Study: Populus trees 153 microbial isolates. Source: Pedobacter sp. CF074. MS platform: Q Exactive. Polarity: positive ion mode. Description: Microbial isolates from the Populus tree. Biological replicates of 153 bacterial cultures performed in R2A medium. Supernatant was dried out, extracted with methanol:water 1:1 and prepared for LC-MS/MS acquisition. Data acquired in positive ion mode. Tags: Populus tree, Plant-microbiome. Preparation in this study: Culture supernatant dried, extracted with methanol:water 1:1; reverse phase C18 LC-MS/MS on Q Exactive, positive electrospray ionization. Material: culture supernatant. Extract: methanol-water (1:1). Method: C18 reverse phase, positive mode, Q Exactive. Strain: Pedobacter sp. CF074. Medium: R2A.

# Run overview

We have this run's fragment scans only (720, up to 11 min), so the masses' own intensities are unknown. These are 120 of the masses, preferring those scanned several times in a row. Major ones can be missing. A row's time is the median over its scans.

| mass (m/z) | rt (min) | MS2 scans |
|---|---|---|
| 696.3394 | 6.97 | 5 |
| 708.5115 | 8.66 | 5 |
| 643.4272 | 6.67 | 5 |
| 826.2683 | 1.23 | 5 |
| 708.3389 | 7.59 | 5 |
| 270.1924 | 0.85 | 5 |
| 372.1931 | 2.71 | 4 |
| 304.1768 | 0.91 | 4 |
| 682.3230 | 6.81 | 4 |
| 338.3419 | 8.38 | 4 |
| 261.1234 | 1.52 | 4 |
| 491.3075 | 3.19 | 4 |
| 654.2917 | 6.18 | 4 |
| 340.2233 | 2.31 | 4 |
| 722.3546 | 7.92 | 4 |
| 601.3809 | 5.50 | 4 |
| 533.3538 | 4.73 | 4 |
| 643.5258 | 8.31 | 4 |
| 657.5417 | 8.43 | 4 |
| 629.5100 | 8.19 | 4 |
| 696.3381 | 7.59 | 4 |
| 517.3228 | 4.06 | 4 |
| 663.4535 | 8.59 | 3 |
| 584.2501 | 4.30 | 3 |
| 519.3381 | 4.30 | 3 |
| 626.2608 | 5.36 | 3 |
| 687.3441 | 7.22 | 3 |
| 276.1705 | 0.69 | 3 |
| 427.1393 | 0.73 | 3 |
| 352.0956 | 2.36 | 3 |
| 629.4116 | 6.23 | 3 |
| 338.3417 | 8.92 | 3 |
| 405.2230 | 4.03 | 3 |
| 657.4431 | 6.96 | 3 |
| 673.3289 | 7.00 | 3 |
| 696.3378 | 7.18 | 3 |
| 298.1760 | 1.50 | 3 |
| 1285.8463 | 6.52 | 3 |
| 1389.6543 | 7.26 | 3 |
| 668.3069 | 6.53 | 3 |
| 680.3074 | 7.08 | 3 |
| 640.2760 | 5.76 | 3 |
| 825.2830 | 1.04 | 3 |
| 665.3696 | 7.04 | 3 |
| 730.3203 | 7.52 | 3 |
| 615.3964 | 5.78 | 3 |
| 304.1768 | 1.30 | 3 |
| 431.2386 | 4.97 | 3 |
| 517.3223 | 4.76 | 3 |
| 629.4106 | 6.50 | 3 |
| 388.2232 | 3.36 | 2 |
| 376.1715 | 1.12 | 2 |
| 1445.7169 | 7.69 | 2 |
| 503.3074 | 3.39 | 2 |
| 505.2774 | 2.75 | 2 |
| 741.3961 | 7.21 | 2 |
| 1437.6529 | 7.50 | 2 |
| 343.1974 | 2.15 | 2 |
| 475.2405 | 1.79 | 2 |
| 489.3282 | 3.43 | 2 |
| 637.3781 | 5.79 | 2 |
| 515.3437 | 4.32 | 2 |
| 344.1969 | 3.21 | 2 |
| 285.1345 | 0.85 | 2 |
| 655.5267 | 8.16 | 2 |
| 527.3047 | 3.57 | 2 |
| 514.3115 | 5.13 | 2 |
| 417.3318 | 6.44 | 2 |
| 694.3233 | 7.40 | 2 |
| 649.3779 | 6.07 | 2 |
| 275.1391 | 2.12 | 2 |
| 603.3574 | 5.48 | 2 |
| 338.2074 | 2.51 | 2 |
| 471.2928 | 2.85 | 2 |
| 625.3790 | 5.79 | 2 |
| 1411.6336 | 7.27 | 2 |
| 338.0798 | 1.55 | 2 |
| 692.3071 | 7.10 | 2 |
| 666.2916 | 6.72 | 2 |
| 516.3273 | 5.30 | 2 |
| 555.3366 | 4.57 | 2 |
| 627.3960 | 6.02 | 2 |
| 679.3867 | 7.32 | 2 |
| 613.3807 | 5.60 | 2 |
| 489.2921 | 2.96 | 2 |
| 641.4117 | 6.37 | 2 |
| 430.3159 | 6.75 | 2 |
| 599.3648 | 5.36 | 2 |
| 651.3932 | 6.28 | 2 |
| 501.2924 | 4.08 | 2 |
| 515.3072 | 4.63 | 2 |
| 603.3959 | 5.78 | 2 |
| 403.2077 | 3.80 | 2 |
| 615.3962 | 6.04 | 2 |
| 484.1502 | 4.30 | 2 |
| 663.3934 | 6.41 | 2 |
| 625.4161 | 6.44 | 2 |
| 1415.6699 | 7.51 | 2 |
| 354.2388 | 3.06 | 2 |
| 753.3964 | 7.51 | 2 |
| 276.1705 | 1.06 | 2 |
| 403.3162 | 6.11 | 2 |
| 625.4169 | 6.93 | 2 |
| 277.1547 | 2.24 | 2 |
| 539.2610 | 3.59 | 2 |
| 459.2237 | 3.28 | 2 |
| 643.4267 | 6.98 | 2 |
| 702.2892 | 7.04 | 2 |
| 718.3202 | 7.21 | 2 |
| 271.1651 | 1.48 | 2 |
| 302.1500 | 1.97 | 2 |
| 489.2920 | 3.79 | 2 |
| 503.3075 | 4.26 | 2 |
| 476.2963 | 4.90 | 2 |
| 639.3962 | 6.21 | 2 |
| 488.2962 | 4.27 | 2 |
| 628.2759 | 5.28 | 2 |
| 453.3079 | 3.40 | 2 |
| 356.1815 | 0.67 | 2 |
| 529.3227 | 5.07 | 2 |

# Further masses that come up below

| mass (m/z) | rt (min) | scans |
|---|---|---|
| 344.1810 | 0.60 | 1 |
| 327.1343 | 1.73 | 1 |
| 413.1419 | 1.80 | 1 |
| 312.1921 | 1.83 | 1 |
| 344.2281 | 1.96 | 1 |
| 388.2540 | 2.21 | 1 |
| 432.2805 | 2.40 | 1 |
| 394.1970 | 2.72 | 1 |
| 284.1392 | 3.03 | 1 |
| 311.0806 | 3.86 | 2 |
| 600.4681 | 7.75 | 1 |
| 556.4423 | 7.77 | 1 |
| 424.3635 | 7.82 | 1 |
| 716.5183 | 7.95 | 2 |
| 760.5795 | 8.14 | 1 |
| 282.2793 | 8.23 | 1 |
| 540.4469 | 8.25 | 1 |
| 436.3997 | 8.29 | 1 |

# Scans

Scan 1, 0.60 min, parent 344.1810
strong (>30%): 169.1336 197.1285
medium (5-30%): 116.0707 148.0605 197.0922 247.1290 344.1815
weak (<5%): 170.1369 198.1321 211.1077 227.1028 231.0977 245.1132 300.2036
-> [M+H]+ of C15H25N3O6; a weak lead is Pro-Val-Glu, CC(C)C(NC(=O)C1CCCN1)C(=O)NC(CCC(=O)O)C(=O)O or something close to it. Confidence 0.51.
Peaks:
- m/z 344.1815 C15H26N3O6+ (precursor)
- m/z 247.1290 C10H19N2O5+ (C5H7NO lost)
- m/z 231.0977 C9H15N2O5+
- m/z 227.1028 C10H15N2O4+
- m/z 197.1285 C10H17N2O2+
- m/z 197.0922 C9H13N2O3+
- m/z 169.1336 C9H17N2O+
- m/z 148.0605 C5H10NO4+
- m/z 116.0707 C5H10NO2+

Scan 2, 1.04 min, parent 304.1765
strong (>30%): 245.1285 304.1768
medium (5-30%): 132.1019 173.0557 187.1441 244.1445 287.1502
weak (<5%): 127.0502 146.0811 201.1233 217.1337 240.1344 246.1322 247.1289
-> [M+H]+ of C15H21N5O2; a weak lead is N=C(N)NCCCC1NC(=O)C(Cc2ccccc2)NC1=O or something close to it. Confidence 0.64. Likely class: Carboxylic acids and derivatives.
Peaks:
- m/z 304.1768 C15H22N5O2+ (precursor)
- m/z 287.1502 C15H19N4O2+ (NH3 lost)
- m/z 245.1285 C14H17N2O2+ (CH5N3 lost)
- m/z 244.1445 C14H18N3O+ (CH4N2O lost)
- m/z 217.1337 C13H17N2O+ (C2H5N3O lost)
- m/z 187.1441 C9H19N2O2+
- m/z 132.1019 C6H14NO2+
- m/z 127.0502 C5H7N2O2+

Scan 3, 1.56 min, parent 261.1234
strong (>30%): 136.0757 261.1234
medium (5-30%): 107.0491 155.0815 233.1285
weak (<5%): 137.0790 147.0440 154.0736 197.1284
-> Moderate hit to cyclo(tyrosyl-prolyl), O=C1C(Cc2ccc(O)cc2)N=C(O)C2CCCN12; C14H16N2O3 as [M+H]+. The formula is firmer than the structure. (Carboxylic acids and derivatives).
Peaks:
- m/z 261.1234 C14H17N2O3+ (precursor)
- m/z 233.1285 C13H17N2O2+ (CO lost)
- m/z 155.0815 C7H11N2O2+
- m/z 147.0440 C9H7O2+
- m/z 136.0757 C8H10NO+
- m/z 107.0491 C7H7O+

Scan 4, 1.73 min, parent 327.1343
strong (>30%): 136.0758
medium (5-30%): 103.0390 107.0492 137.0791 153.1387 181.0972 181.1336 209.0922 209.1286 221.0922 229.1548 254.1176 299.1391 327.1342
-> [M+H]+ of C18H18N2O4; a weak lead is O=C1NC(Cc2ccc(O)cc2)C(=O)NC1Cc1ccc(O)cc1 or something close to it. Confidence 0.68.
Peaks:
- m/z 327.1342 C18H19N2O4+ (precursor)
- m/z 299.1391 C17H19N2O3+ (CO lost)
- m/z 254.1176 C16H16NO2+ (C2H3NO2 lost)
- m/z 221.0922 C11H13N2O3+
- m/z 209.0922 C10H13N2O3+
- m/z 181.0972 C9H13N2O2+
- m/z 136.0758 C8H10NO+
- m/z 107.0492 C7H7O+
- m/z 103.0390 C4H7O3+

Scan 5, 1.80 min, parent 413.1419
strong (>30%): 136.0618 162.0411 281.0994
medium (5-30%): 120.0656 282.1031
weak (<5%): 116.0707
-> Formula C15H20N6O8, ion [M+H]+. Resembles N6-Threonylcarbamoyladenosine (CC(O)C(NC(=O)Nc1ncnc2c1ncn2C1OC(CO)C(O)C1O)C(=O)O) but not peak for peak; possibly an isomer. Belongs to Nucleosides, nucleotides, and analogues > Purine nucleosides.
Peaks:
- m/z 281.0994 C10H13N6O4+
- m/z 162.0411 C6H4N5O+
- m/z 136.0618 C5H6N5+
- m/z 120.0656 C4H10NO3+

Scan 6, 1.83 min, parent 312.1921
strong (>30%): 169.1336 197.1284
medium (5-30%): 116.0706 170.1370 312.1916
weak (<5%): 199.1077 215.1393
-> [M+H]+ of C15H25N3O4; a weak lead is Pro-Val-Pro, CC(C)C(NC(=O)C1CCCN1)C(=O)N1CCCC1C(=O)O or something close to it. Confidence 0.52. Likely class: Carboxylic acids and derivatives.
Candidates for C15H25N3O4 [M+H]+, with the chance of each:
- Pro-Val-Pro, CC(C)C(NC(=O)C1CCCN1)C(=O)N1CCCC1C(=O)O (0.30)
- Val-pro-pro, CC(C)C(N)C(=O)N1CCCC1C(=O)N1CCCC1C(=O)O (0.11)
- other (0.59)
Peaks:
- m/z 312.1916 C15H26N3O4+ (precursor)
- m/z 199.1077 C9H15N2O3+
- m/z 197.1284 C10H17N2O2+
- m/z 169.1336 C9H17N2O+
- m/z 116.0706 C5H10NO2+

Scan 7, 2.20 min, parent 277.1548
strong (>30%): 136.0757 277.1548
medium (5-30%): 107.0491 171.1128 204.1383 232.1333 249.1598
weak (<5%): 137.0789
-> Level 3: C15H20N2O3 | [M+H]+ | Cyclo(Tyr-Leu) or isomer | C1(Cc2ccc(O)cc2)NC(=O)C(CC(C)C)NC1=O. Compound class: Organic acids and derivatives > Carboxylic acids and derivatives.
Peaks:
- m/z 277.1548 C15H21N2O3+ (precursor)
- m/z 249.1598 C14H21N2O2+ (CO lost)
- m/z 232.1333 C14H18NO2+ (CH3NO lost)
- m/z 171.1128 C8H15N2O2+
- m/z 136.0757 C8H10NO+
- m/z 107.0491 C7H7O+

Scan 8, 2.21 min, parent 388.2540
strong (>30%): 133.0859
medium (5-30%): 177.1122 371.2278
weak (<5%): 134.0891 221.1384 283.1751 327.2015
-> [M+NH4]+ of C16H34O9: Octaethylene glycol, OCCOCCOCCOCCOCCOCCOCCOCCO. Confidence 0.92. Likely class: Organooxygen compounds.
Candidates for C16H34O9 [M+NH4]+, with the chance of each:
- Octaethylene glycol, OCCOCCOCCOCCOCCOCCOCCOCCO (0.92)
- other (0.08)
Peaks:
- m/z 371.2278 C16H35O9+ (NH3 lost)
- m/z 327.2015 C14H31O8+ (piece *OCCOCCOCCOCCOCCOCCOCCO)
- m/z 283.1751 C12H27O7+ (piece *OCCOCCOCCOCCOCCOCCO)
- m/z 177.1122 C8H17O4+ (piece *CCOCCOCCOCCO)
- m/z 133.0859 C6H13O3+ (piece *CCOCCOCCO)

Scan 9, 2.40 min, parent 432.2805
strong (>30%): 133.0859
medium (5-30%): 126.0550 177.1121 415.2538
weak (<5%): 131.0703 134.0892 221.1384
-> [M+NH4]+ of C18H38O10: Nonaethylene glycol, OCCOCCOCCOCCOCCOCCOCCOCCOCCO. Confidence 0.92. Likely class: Organooxygen compounds.
Candidates for C18H38O10 [M+NH4]+, with the chance of each:
- Nonaethylene glycol, OCCOCCOCCOCCOCCOCCOCCOCCOCCO (0.92)
- other (0.08)
Peaks:
- m/z 415.2538 C18H39O10+ (NH3 lost)
- m/z 221.1384 C10H21O5+ (piece *CCOCCOCCOCCOCCO)
- m/z 177.1121 C8H17O4+ (piece *CCOCCOCCOCCO)
- m/z 133.0859 C6H13O3+ (piece *CCOCCOCCO)

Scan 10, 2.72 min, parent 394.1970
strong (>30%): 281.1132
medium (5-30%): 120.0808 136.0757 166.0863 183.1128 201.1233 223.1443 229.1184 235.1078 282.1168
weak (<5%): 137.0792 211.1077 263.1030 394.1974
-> [M+H]+ of C19H27N3O6; a weak lead is Leu-Asp-Phe, CC(C)CC(N)C(=O)NC(CC(=O)O)C(=O)NC(Cc1ccccc1)C(=O)O or something close to it. Confidence 0.51.
Peaks:
- m/z 394.1974 C19H28N3O6+ (precursor)
- m/z 281.1132 C13H17N2O5+
- m/z 263.1030 C13H15N2O4+
- m/z 235.1078 C12H15N2O3+
- m/z 229.1184 C10H17N2O4+
- m/z 223.1443 C12H19N2O2+
- m/z 201.1233 C9H17N2O3+
- m/z 183.1128 C9H15N2O2+
- m/z 166.0863 C9H12NO2+
- m/z 136.0757 C8H10NO+
- m/z 120.0808 C8H10N+

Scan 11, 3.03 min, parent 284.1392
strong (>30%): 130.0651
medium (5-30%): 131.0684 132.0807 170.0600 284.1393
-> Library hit: cyclo(L-Trp-L-Pro); C16H17N3O2; [M+H]+; O=C1NC(Cc2c[nH]c3ccccc23)C(=O)N2CCCC12. Class: Organic acids and derivatives / Carboxylic acids and derivatives.
Peaks:
- m/z 284.1393 C16H18N3O2+ (precursor)
- m/z 170.0600 C11H8NO+
- m/z 132.0807 C9H10N+ (piece *Cc1c[nH]c2ccccc12)
- m/z 130.0651 C9H8N+ indolylmethyl (quinolinium)

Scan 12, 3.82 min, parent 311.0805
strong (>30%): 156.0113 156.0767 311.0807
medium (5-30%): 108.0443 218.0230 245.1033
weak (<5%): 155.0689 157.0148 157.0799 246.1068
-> [M+H]+ of Sulfadimethoxine (C12H14N4O4S); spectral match. COc1cc(NS(=O)(=O)c2ccc(N)cc2)nc(OC)n1. Compound class: Benzene and substituted derivatives.
Peaks:
- m/z 311.0807 C12H15N4O4S+ (precursor)
- m/z 245.1033 C12H13N4O2+ (H2O2S lost)
- m/z 218.0230 C6H8N3O4S+ (piece *S(=O)(=O)Nc1cc(OC)nc(OC)n1)
- m/z 156.0767 C6H10N3O2+ (piece *Nc1cc(OC)nc(OC)n1)
- m/z 156.0113 C6H6NO2S+ (piece *S(=O)(=O)c1ccc(N)cc1)
- m/z 108.0443 C6H6NO+

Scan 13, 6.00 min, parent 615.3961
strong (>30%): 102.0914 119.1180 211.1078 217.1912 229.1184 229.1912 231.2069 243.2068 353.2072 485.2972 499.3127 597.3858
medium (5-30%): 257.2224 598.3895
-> [M+H]+ of C30H54N4O9; a weak lead is CCCCCC=CC(=O)N(O)CCCCCNC(=O)CC(O)(CC(=O)NCCCCCN(O)C(=O)CCC(C)C)C(=O)O or something close to it. Confidence 0.51. Likely class: Fatty Acyls.
Peaks:
- m/z 597.3858 C30H53N4O8+ (H2O lost)
- m/z 499.3127 C24H43N4O7+
- m/z 485.2972 C23H41N4O7+
- m/z 353.2072 C18H29N2O5+
- m/z 257.2224 C14H29N2O2+
- m/z 243.2068 C13H27N2O2+
- m/z 231.2069 C12H27N2O2+
- m/z 229.1912 C12H25N2O2+
- m/z 229.1184 C10H17N2O4+
- m/z 217.1912 C11H25N2O2+
- m/z 211.1078 C10H15N2O3+
- m/z 119.1180 C5H15N2O+
- m/z 102.0914 C5H12NO+

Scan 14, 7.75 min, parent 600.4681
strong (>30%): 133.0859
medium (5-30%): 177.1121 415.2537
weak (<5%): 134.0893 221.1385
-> Likely Polidocanol, CCCCCCCCCCCCOCCOCCOCCOCCOCCOCCOCCOCCOCCO or a close isomer (C30H62O10, [M+NH4]+). Confidence 0.76. Likely class: Organooxygen compounds.
Peaks:
- m/z 415.2537 C18H39O10+
- m/z 221.1385 C10H21O5+
- m/z 177.1121 C8H17O4+
- m/z 133.0859 C6H13O3+

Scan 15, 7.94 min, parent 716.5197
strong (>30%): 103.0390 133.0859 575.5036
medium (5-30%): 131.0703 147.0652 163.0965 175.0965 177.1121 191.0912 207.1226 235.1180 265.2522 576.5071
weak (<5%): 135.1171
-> phosphatidylethanolamine; PE 34:2; C39H74NO8P; [M+H]+.
Peaks:
- m/z 575.5036 C37H67O4+
- m/z 265.2522 C18H33O+
- m/z 207.1226 C9H19O5+
- m/z 191.0912 C8H15O5+
- m/z 175.0965 C8H15O4+
- m/z 163.0965 C7H15O4+
- m/z 147.0652 C6H11O4+
- m/z 135.1171 C10H15+
- m/z 131.0703 C6H11O3+
- m/z 103.0390 C4H7O3+

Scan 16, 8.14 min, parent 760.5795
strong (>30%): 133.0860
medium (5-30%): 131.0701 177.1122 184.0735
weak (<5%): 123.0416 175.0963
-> [M+NH4]+ of C38H78O13; a weak lead is CCCCCCCCCCCCCCOCCOCCOCCOCCOCCOCCOCCOCCOCCOCCOCCOCCO or something close to it. Confidence 0.57. Likely class: Organooxygen compounds.
Peaks:
- m/z 177.1122 C8H17O4+
- m/z 133.0860 C6H13O3+
- m/z 131.0701 C6H11O3+

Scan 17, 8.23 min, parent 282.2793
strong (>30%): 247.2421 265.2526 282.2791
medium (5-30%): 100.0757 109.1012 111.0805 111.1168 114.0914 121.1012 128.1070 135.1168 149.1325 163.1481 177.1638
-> Tentatively the lipid FA 18:1 amide (C18H35NO, [M+H]+). Confidence 0.52.
Peaks:
- m/z 282.2791 C18H36NO+ (precursor)
- m/z 265.2526 C18H33O+ (NH3 lost)
- m/z 247.2421 C18H31+ (H2O + NH3 lost)
- m/z 149.1325 C11H17+
- m/z 135.1168 C10H15+
- m/z 128.1070 C7H14NO+
- m/z 121.1012 C9H13+
- m/z 114.0914 C6H12NO+
- m/z 111.1168 C8H15+
- m/z 111.0805 C7H11O+
- m/z 109.1012 C8H13+
- m/z 100.0757 C5H10NO+

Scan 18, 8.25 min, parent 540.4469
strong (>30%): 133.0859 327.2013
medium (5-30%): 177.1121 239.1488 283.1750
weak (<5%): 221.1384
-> [M+NH4]+ of C28H58O8; a weak lead is CCCCCCCCCCCCCCOCCOCCOCCOCCOCCOCCOCCO or something close to it. Confidence 0.51. Likely class: Organooxygen compounds.
Peaks:
- m/z 327.2013 C14H31O8+
- m/z 283.1750 C12H27O7+
- m/z 239.1488 C10H23O6+

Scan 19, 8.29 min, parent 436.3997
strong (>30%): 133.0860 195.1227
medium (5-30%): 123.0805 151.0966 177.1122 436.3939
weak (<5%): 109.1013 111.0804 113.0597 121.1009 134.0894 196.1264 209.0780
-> [M+NH4]+ of C24H50O5; a weak lead is 2-[2-[2-(2-hexadecoxyethoxy)ethoxy]ethoxy]ethanol, CCCCCCCCCCCCCCCCOCCOCCOCCOCCO or something close to it. Confidence 0.69. Likely class: Organooxygen compounds.
Peaks:
- m/z 195.1227 C8H19O5+
- m/z 151.0966 C6H15O4+
- m/z 123.0805 C8H11O+
- m/z 113.0597 C6H9O2+
- m/z 111.0804 C7H11O+
- m/z 109.1013 C8H13+

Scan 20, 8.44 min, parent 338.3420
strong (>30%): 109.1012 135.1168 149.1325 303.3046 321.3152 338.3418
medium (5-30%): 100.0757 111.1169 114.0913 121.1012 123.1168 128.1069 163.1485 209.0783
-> C22H43NO, [M+H]+: FA 22:1 amide or an isomer (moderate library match). Belongs to fatty acid amide.
Peaks:
- m/z 338.3418 C22H44NO+ (precursor)
- m/z 321.3152 C22H41O+ (NH3 lost)
- m/z 303.3046 C22H39+ (H2O + NH3 lost)
- m/z 163.1485 C12H19+
- m/z 149.1325 C11H17+
- m/z 135.1168 C10H15+
- m/z 128.1069 C7H14NO+
- m/z 123.1168 C9H15+
- m/z 121.1012 C9H13+
- m/z 114.0913 C6H12NO+
- m/z 111.1169 C8H15+
- m/z 109.1012 C8H13+
- m/z 100.0757 C5H10NO+

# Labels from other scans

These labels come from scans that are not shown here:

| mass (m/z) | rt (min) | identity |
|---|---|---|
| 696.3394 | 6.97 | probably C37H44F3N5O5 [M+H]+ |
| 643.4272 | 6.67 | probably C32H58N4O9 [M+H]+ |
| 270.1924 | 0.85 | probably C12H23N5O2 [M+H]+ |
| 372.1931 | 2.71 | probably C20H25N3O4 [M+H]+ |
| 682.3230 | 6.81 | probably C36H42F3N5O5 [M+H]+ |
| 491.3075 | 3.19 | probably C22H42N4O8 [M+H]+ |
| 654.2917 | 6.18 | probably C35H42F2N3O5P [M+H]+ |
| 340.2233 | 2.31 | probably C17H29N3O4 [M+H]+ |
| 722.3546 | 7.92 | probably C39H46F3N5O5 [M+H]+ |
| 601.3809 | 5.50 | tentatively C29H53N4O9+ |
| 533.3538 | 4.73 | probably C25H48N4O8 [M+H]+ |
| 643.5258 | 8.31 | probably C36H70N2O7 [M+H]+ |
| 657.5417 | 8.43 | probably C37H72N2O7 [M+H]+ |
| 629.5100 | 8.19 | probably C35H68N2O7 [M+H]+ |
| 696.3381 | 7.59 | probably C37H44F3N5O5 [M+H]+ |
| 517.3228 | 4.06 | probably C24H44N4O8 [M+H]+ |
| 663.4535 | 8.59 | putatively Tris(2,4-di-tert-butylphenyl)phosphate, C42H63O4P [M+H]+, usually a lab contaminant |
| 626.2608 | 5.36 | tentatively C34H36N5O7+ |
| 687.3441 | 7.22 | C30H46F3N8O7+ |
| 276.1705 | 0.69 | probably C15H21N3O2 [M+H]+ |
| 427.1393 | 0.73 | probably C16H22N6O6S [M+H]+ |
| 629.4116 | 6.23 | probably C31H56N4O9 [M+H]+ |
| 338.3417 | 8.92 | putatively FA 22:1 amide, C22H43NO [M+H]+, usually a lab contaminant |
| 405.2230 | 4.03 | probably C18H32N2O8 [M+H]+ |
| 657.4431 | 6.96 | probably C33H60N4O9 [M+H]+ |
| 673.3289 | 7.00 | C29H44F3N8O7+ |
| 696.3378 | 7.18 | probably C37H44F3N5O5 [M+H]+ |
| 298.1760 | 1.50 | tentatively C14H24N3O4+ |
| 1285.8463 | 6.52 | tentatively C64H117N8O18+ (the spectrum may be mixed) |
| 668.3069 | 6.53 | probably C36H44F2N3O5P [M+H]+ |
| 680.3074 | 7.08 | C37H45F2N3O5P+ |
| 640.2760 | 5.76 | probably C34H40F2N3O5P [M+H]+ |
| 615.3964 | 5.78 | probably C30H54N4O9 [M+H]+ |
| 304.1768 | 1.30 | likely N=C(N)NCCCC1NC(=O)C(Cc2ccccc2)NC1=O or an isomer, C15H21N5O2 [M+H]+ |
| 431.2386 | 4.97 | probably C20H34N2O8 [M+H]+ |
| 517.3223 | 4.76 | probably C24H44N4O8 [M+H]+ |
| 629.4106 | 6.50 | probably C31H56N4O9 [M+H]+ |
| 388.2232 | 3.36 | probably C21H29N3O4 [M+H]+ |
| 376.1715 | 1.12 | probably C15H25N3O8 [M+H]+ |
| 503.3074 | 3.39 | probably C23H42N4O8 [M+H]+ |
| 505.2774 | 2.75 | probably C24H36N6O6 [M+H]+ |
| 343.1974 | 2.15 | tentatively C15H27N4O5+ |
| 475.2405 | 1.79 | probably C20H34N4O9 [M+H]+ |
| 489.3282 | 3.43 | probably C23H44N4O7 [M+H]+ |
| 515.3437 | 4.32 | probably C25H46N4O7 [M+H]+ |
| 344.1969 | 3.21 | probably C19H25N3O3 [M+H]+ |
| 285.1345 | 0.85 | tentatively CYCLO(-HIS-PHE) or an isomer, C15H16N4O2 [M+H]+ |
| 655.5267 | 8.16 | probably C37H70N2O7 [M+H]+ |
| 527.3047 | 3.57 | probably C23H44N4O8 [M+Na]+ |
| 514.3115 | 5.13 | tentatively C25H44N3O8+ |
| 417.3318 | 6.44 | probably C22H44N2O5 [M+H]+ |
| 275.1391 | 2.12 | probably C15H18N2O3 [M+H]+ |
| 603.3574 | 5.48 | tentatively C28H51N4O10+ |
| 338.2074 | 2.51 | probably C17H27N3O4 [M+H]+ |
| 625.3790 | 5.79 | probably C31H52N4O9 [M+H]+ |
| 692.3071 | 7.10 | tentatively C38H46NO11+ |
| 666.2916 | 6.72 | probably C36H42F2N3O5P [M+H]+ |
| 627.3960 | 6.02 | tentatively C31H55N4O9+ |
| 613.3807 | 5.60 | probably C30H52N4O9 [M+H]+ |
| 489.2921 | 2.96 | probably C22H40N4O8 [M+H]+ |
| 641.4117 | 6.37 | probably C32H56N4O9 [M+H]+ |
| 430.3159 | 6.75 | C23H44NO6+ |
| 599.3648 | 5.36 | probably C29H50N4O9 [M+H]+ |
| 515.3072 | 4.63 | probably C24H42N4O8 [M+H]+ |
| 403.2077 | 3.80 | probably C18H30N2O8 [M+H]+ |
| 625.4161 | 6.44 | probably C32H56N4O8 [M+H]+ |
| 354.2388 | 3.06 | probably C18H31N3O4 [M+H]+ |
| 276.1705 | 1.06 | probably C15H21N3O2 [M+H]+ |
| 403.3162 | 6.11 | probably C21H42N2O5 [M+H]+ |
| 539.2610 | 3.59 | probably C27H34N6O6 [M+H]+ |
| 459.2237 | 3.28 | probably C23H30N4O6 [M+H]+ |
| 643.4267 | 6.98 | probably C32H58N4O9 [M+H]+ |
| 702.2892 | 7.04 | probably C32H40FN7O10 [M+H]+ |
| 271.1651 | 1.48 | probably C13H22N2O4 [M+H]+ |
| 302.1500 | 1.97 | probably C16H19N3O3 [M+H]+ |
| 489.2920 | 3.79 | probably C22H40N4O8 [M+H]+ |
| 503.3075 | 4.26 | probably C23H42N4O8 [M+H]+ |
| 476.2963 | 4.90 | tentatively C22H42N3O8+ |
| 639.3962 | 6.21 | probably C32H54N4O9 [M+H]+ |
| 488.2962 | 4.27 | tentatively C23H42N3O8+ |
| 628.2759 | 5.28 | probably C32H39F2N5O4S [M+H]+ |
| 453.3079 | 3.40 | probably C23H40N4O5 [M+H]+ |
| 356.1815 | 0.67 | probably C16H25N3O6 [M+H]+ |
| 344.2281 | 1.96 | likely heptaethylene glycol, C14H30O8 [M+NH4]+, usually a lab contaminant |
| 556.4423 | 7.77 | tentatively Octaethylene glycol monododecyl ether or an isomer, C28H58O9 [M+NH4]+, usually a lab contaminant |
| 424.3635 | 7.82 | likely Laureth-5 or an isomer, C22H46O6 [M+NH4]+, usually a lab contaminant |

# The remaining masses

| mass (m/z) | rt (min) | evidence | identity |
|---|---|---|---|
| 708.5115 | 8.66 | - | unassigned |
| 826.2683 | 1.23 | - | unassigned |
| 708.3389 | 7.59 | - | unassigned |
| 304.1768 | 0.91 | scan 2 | tentatively N=C(N)NCCCC1NC(=O)C(Cc2ccccc2)NC1=O or an isomer, C15H21N5O2 [M+H]+ |
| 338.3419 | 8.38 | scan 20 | tentatively FA 22:1 amide or an isomer, C22H43NO [M+H]+, usually a lab contaminant |
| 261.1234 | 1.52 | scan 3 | tentatively cyclo(tyrosyl-prolyl) or an isomer, C14H16N2O3 [M+H]+ |
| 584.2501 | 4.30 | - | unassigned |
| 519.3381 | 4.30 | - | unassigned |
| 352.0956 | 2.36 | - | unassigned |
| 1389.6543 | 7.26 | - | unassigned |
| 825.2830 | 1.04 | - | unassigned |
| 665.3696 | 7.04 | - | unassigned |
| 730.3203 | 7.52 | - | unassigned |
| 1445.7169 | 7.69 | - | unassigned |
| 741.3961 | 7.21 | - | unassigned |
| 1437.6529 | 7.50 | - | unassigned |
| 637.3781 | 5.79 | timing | probably [M+Na]+ of the molecule that gives 615.3964 (C30H54N4O9) |
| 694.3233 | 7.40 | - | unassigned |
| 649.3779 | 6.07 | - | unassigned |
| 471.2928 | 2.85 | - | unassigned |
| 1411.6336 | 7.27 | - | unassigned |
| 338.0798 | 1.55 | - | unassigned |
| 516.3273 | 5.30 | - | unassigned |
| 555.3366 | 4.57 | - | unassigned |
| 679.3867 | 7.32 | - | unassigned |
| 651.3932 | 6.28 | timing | probably [M+Na]+ of the molecule that gives 629.4116 (C31H56N4O9) |
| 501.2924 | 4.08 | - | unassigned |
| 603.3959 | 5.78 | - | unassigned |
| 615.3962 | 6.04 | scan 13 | tentatively CCCCCC=CC(=O)N(O)CCCCCNC(=O)CC(O)(CC(=O)NCCCCCN(O)C(=O)CCC(C)C)C(=O)O or an isomer, C30H54N4O9 [M+H]+ |
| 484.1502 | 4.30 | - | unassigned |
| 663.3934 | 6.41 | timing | probably [M+Na]+ of the molecule that gives 641.4117 (C32H56N4O9) |
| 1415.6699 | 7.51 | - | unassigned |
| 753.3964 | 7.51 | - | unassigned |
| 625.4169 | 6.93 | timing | probably [M+H-H2O]+ of the molecule that gives 643.4267 (C32H58N4O9) |
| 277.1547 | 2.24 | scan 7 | tentatively Cyclo(Tyr-Leu) or an isomer, C15H20N2O3 [M+H]+ |
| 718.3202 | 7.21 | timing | probably [M+Na]+ of the molecule that gives 696.3378 (C37H44F3N5O5) |
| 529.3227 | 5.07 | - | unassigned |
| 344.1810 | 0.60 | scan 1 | tentatively Pro-Val-Glu or an isomer, C15H25N3O6 [M+H]+ |
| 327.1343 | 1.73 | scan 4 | tentatively O=C1NC(Cc2ccc(O)cc2)C(=O)NC1Cc1ccc(O)cc1 or an isomer, C18H18N2O4 [M+H]+ |
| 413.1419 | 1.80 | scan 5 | tentatively N6-Threonylcarbamoyladenosine or an isomer, C15H20N6O8 [M+H]+ |
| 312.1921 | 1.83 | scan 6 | tentatively Pro-Val-Pro or an isomer, C15H25N3O4 [M+H]+ |
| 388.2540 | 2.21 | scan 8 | Octaethylene glycol, C16H34O9 [M+NH4]+, usually a lab contaminant |
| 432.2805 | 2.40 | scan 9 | Nonaethylene glycol, C18H38O10 [M+NH4]+, usually a lab contaminant |
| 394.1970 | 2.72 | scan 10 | tentatively Leu-Asp-Phe or an isomer, C19H27N3O6 [M+H]+ |
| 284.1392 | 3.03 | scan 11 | putatively cyclo(L-Trp-L-Pro), C16H17N3O2 [M+H]+ |
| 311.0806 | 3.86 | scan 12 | putatively Sulfadimethoxine, C12H14N4O4S [M+H]+, often an added standard |
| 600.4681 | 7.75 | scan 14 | likely Polidocanol or an isomer, C30H62O10 [M+NH4]+, usually a lab contaminant |
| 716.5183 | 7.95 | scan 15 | PE 34:2, C39H74NO8P [M+H]+ |
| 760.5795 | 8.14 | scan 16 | tentatively CCCCCCCCCCCCCCOCCOCCOCCOCCOCCOCCOCCOCCOCCOCCOCCOCCO or an isomer, C38H78O13 [M+NH4]+, usually a lab contaminant |
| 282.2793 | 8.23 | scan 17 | tentatively FA 18:1 amide, C18H35NO [M+H]+, usually a lab contaminant |
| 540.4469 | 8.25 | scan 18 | tentatively CCCCCCCCCCCCCCOCCOCCOCCOCCOCCOCCOCCO or an isomer, C28H58O8 [M+NH4]+, usually a lab contaminant |
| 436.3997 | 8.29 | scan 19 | tentatively 2-[2-[2-(2-hexadecoxyethoxy)ethoxy]ethoxy]ethanol or an isomer, C24H50O5 [M+NH4]+, usually a lab contaminant |

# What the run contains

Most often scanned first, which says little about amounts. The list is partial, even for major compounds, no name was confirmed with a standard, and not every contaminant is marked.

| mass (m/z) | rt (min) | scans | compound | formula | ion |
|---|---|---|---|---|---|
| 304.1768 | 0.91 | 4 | tentatively N=C(N)NCCCC1NC(=O)C(Cc2ccccc2)NC1=O or an isomer | C15H21N5O2 | [M+H]+ |
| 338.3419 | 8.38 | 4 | tentatively FA 22:1 amide or an isomer, usually a lab contaminant | C22H43NO | [M+H]+ |
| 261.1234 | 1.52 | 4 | tentatively cyclo(tyrosyl-prolyl) or an isomer | C14H16N2O3 | [M+H]+ |
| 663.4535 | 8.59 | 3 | putatively Tris(2,4-di-tert-butylphenyl)phosphate, usually a lab contaminant | C42H63O4P | [M+H]+ |
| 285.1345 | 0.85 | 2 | tentatively CYCLO(-HIS-PHE) or an isomer | C15H16N4O2 | [M+H]+ |
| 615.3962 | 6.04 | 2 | tentatively CCCCCC=CC(=O)N(O)CCCCCNC(=O)CC(O)(CC(=O)NCCCCCN(O)C(=O)CCC(C)C)C(=O)O or an isomer | C30H54N4O9 | [M+H]+ |
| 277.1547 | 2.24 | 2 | tentatively Cyclo(Tyr-Leu) or an isomer | C15H20N2O3 | [M+H]+ |
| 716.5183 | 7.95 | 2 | PE 34:2 | C39H74NO8P | [M+H]+ |
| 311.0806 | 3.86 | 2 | putatively Sulfadimethoxine, often an added standard | C12H14N4O4S | [M+H]+ |
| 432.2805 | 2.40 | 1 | Nonaethylene glycol, usually a lab contaminant | C18H38O10 | [M+NH4]+ |
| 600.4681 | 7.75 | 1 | likely Polidocanol or an isomer, usually a lab contaminant | C30H62O10 | [M+NH4]+ |
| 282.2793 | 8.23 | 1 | tentatively FA 18:1 amide, usually a lab contaminant | C18H35NO | [M+H]+ |
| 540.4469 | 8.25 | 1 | tentatively CCCCCCCCCCCCCCOCCOCCOCCOCCOCCOCCOCCO or an isomer, usually a lab contaminant | C28H58O8 | [M+NH4]+ |
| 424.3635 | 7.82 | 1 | likely Laureth-5 or an isomer, usually a lab contaminant | C22H46O6 | [M+NH4]+ |
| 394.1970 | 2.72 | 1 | tentatively Leu-Asp-Phe or an isomer | C19H27N3O6 | [M+H]+ |
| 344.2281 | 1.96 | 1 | likely heptaethylene glycol, usually a lab contaminant | C14H30O8 | [M+NH4]+ |
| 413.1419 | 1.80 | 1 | tentatively N6-Threonylcarbamoyladenosine or an isomer | C15H20N6O8 | [M+H]+ |
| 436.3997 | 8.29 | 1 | tentatively 2-[2-[2-(2-hexadecoxyethoxy)ethoxy]ethoxy]ethanol or an isomer, usually a lab contaminant | C24H50O5 | [M+NH4]+ |
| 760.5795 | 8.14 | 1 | tentatively CCCCCCCCCCCCCCOCCOCCOCCOCCOCCOCCOCCOCCOCCOCCOCCOCCO or an isomer, usually a lab contaminant | C38H78O13 | [M+NH4]+ |
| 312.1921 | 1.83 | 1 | tentatively Pro-Val-Pro or an isomer | C15H25N3O4 | [M+H]+ |
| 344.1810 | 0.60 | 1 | tentatively Pro-Val-Glu or an isomer | C15H25N3O6 | [M+H]+ |
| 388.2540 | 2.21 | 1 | Octaethylene glycol, usually a lab contaminant | C16H34O9 | [M+NH4]+ |
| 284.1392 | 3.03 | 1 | putatively cyclo(L-Trp-L-Pro) | C16H17N3O2 | [M+H]+ |
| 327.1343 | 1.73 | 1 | tentatively O=C1NC(Cc2ccc(O)cc2)C(=O)NC1Cc1ccc(O)cc1 or an isomer | C18H18N2O4 | [M+H]+ |
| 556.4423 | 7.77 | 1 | tentatively Octaethylene glycol monododecyl ether or an isomer, usually a lab contaminant | C28H58O9 | [M+NH4]+ |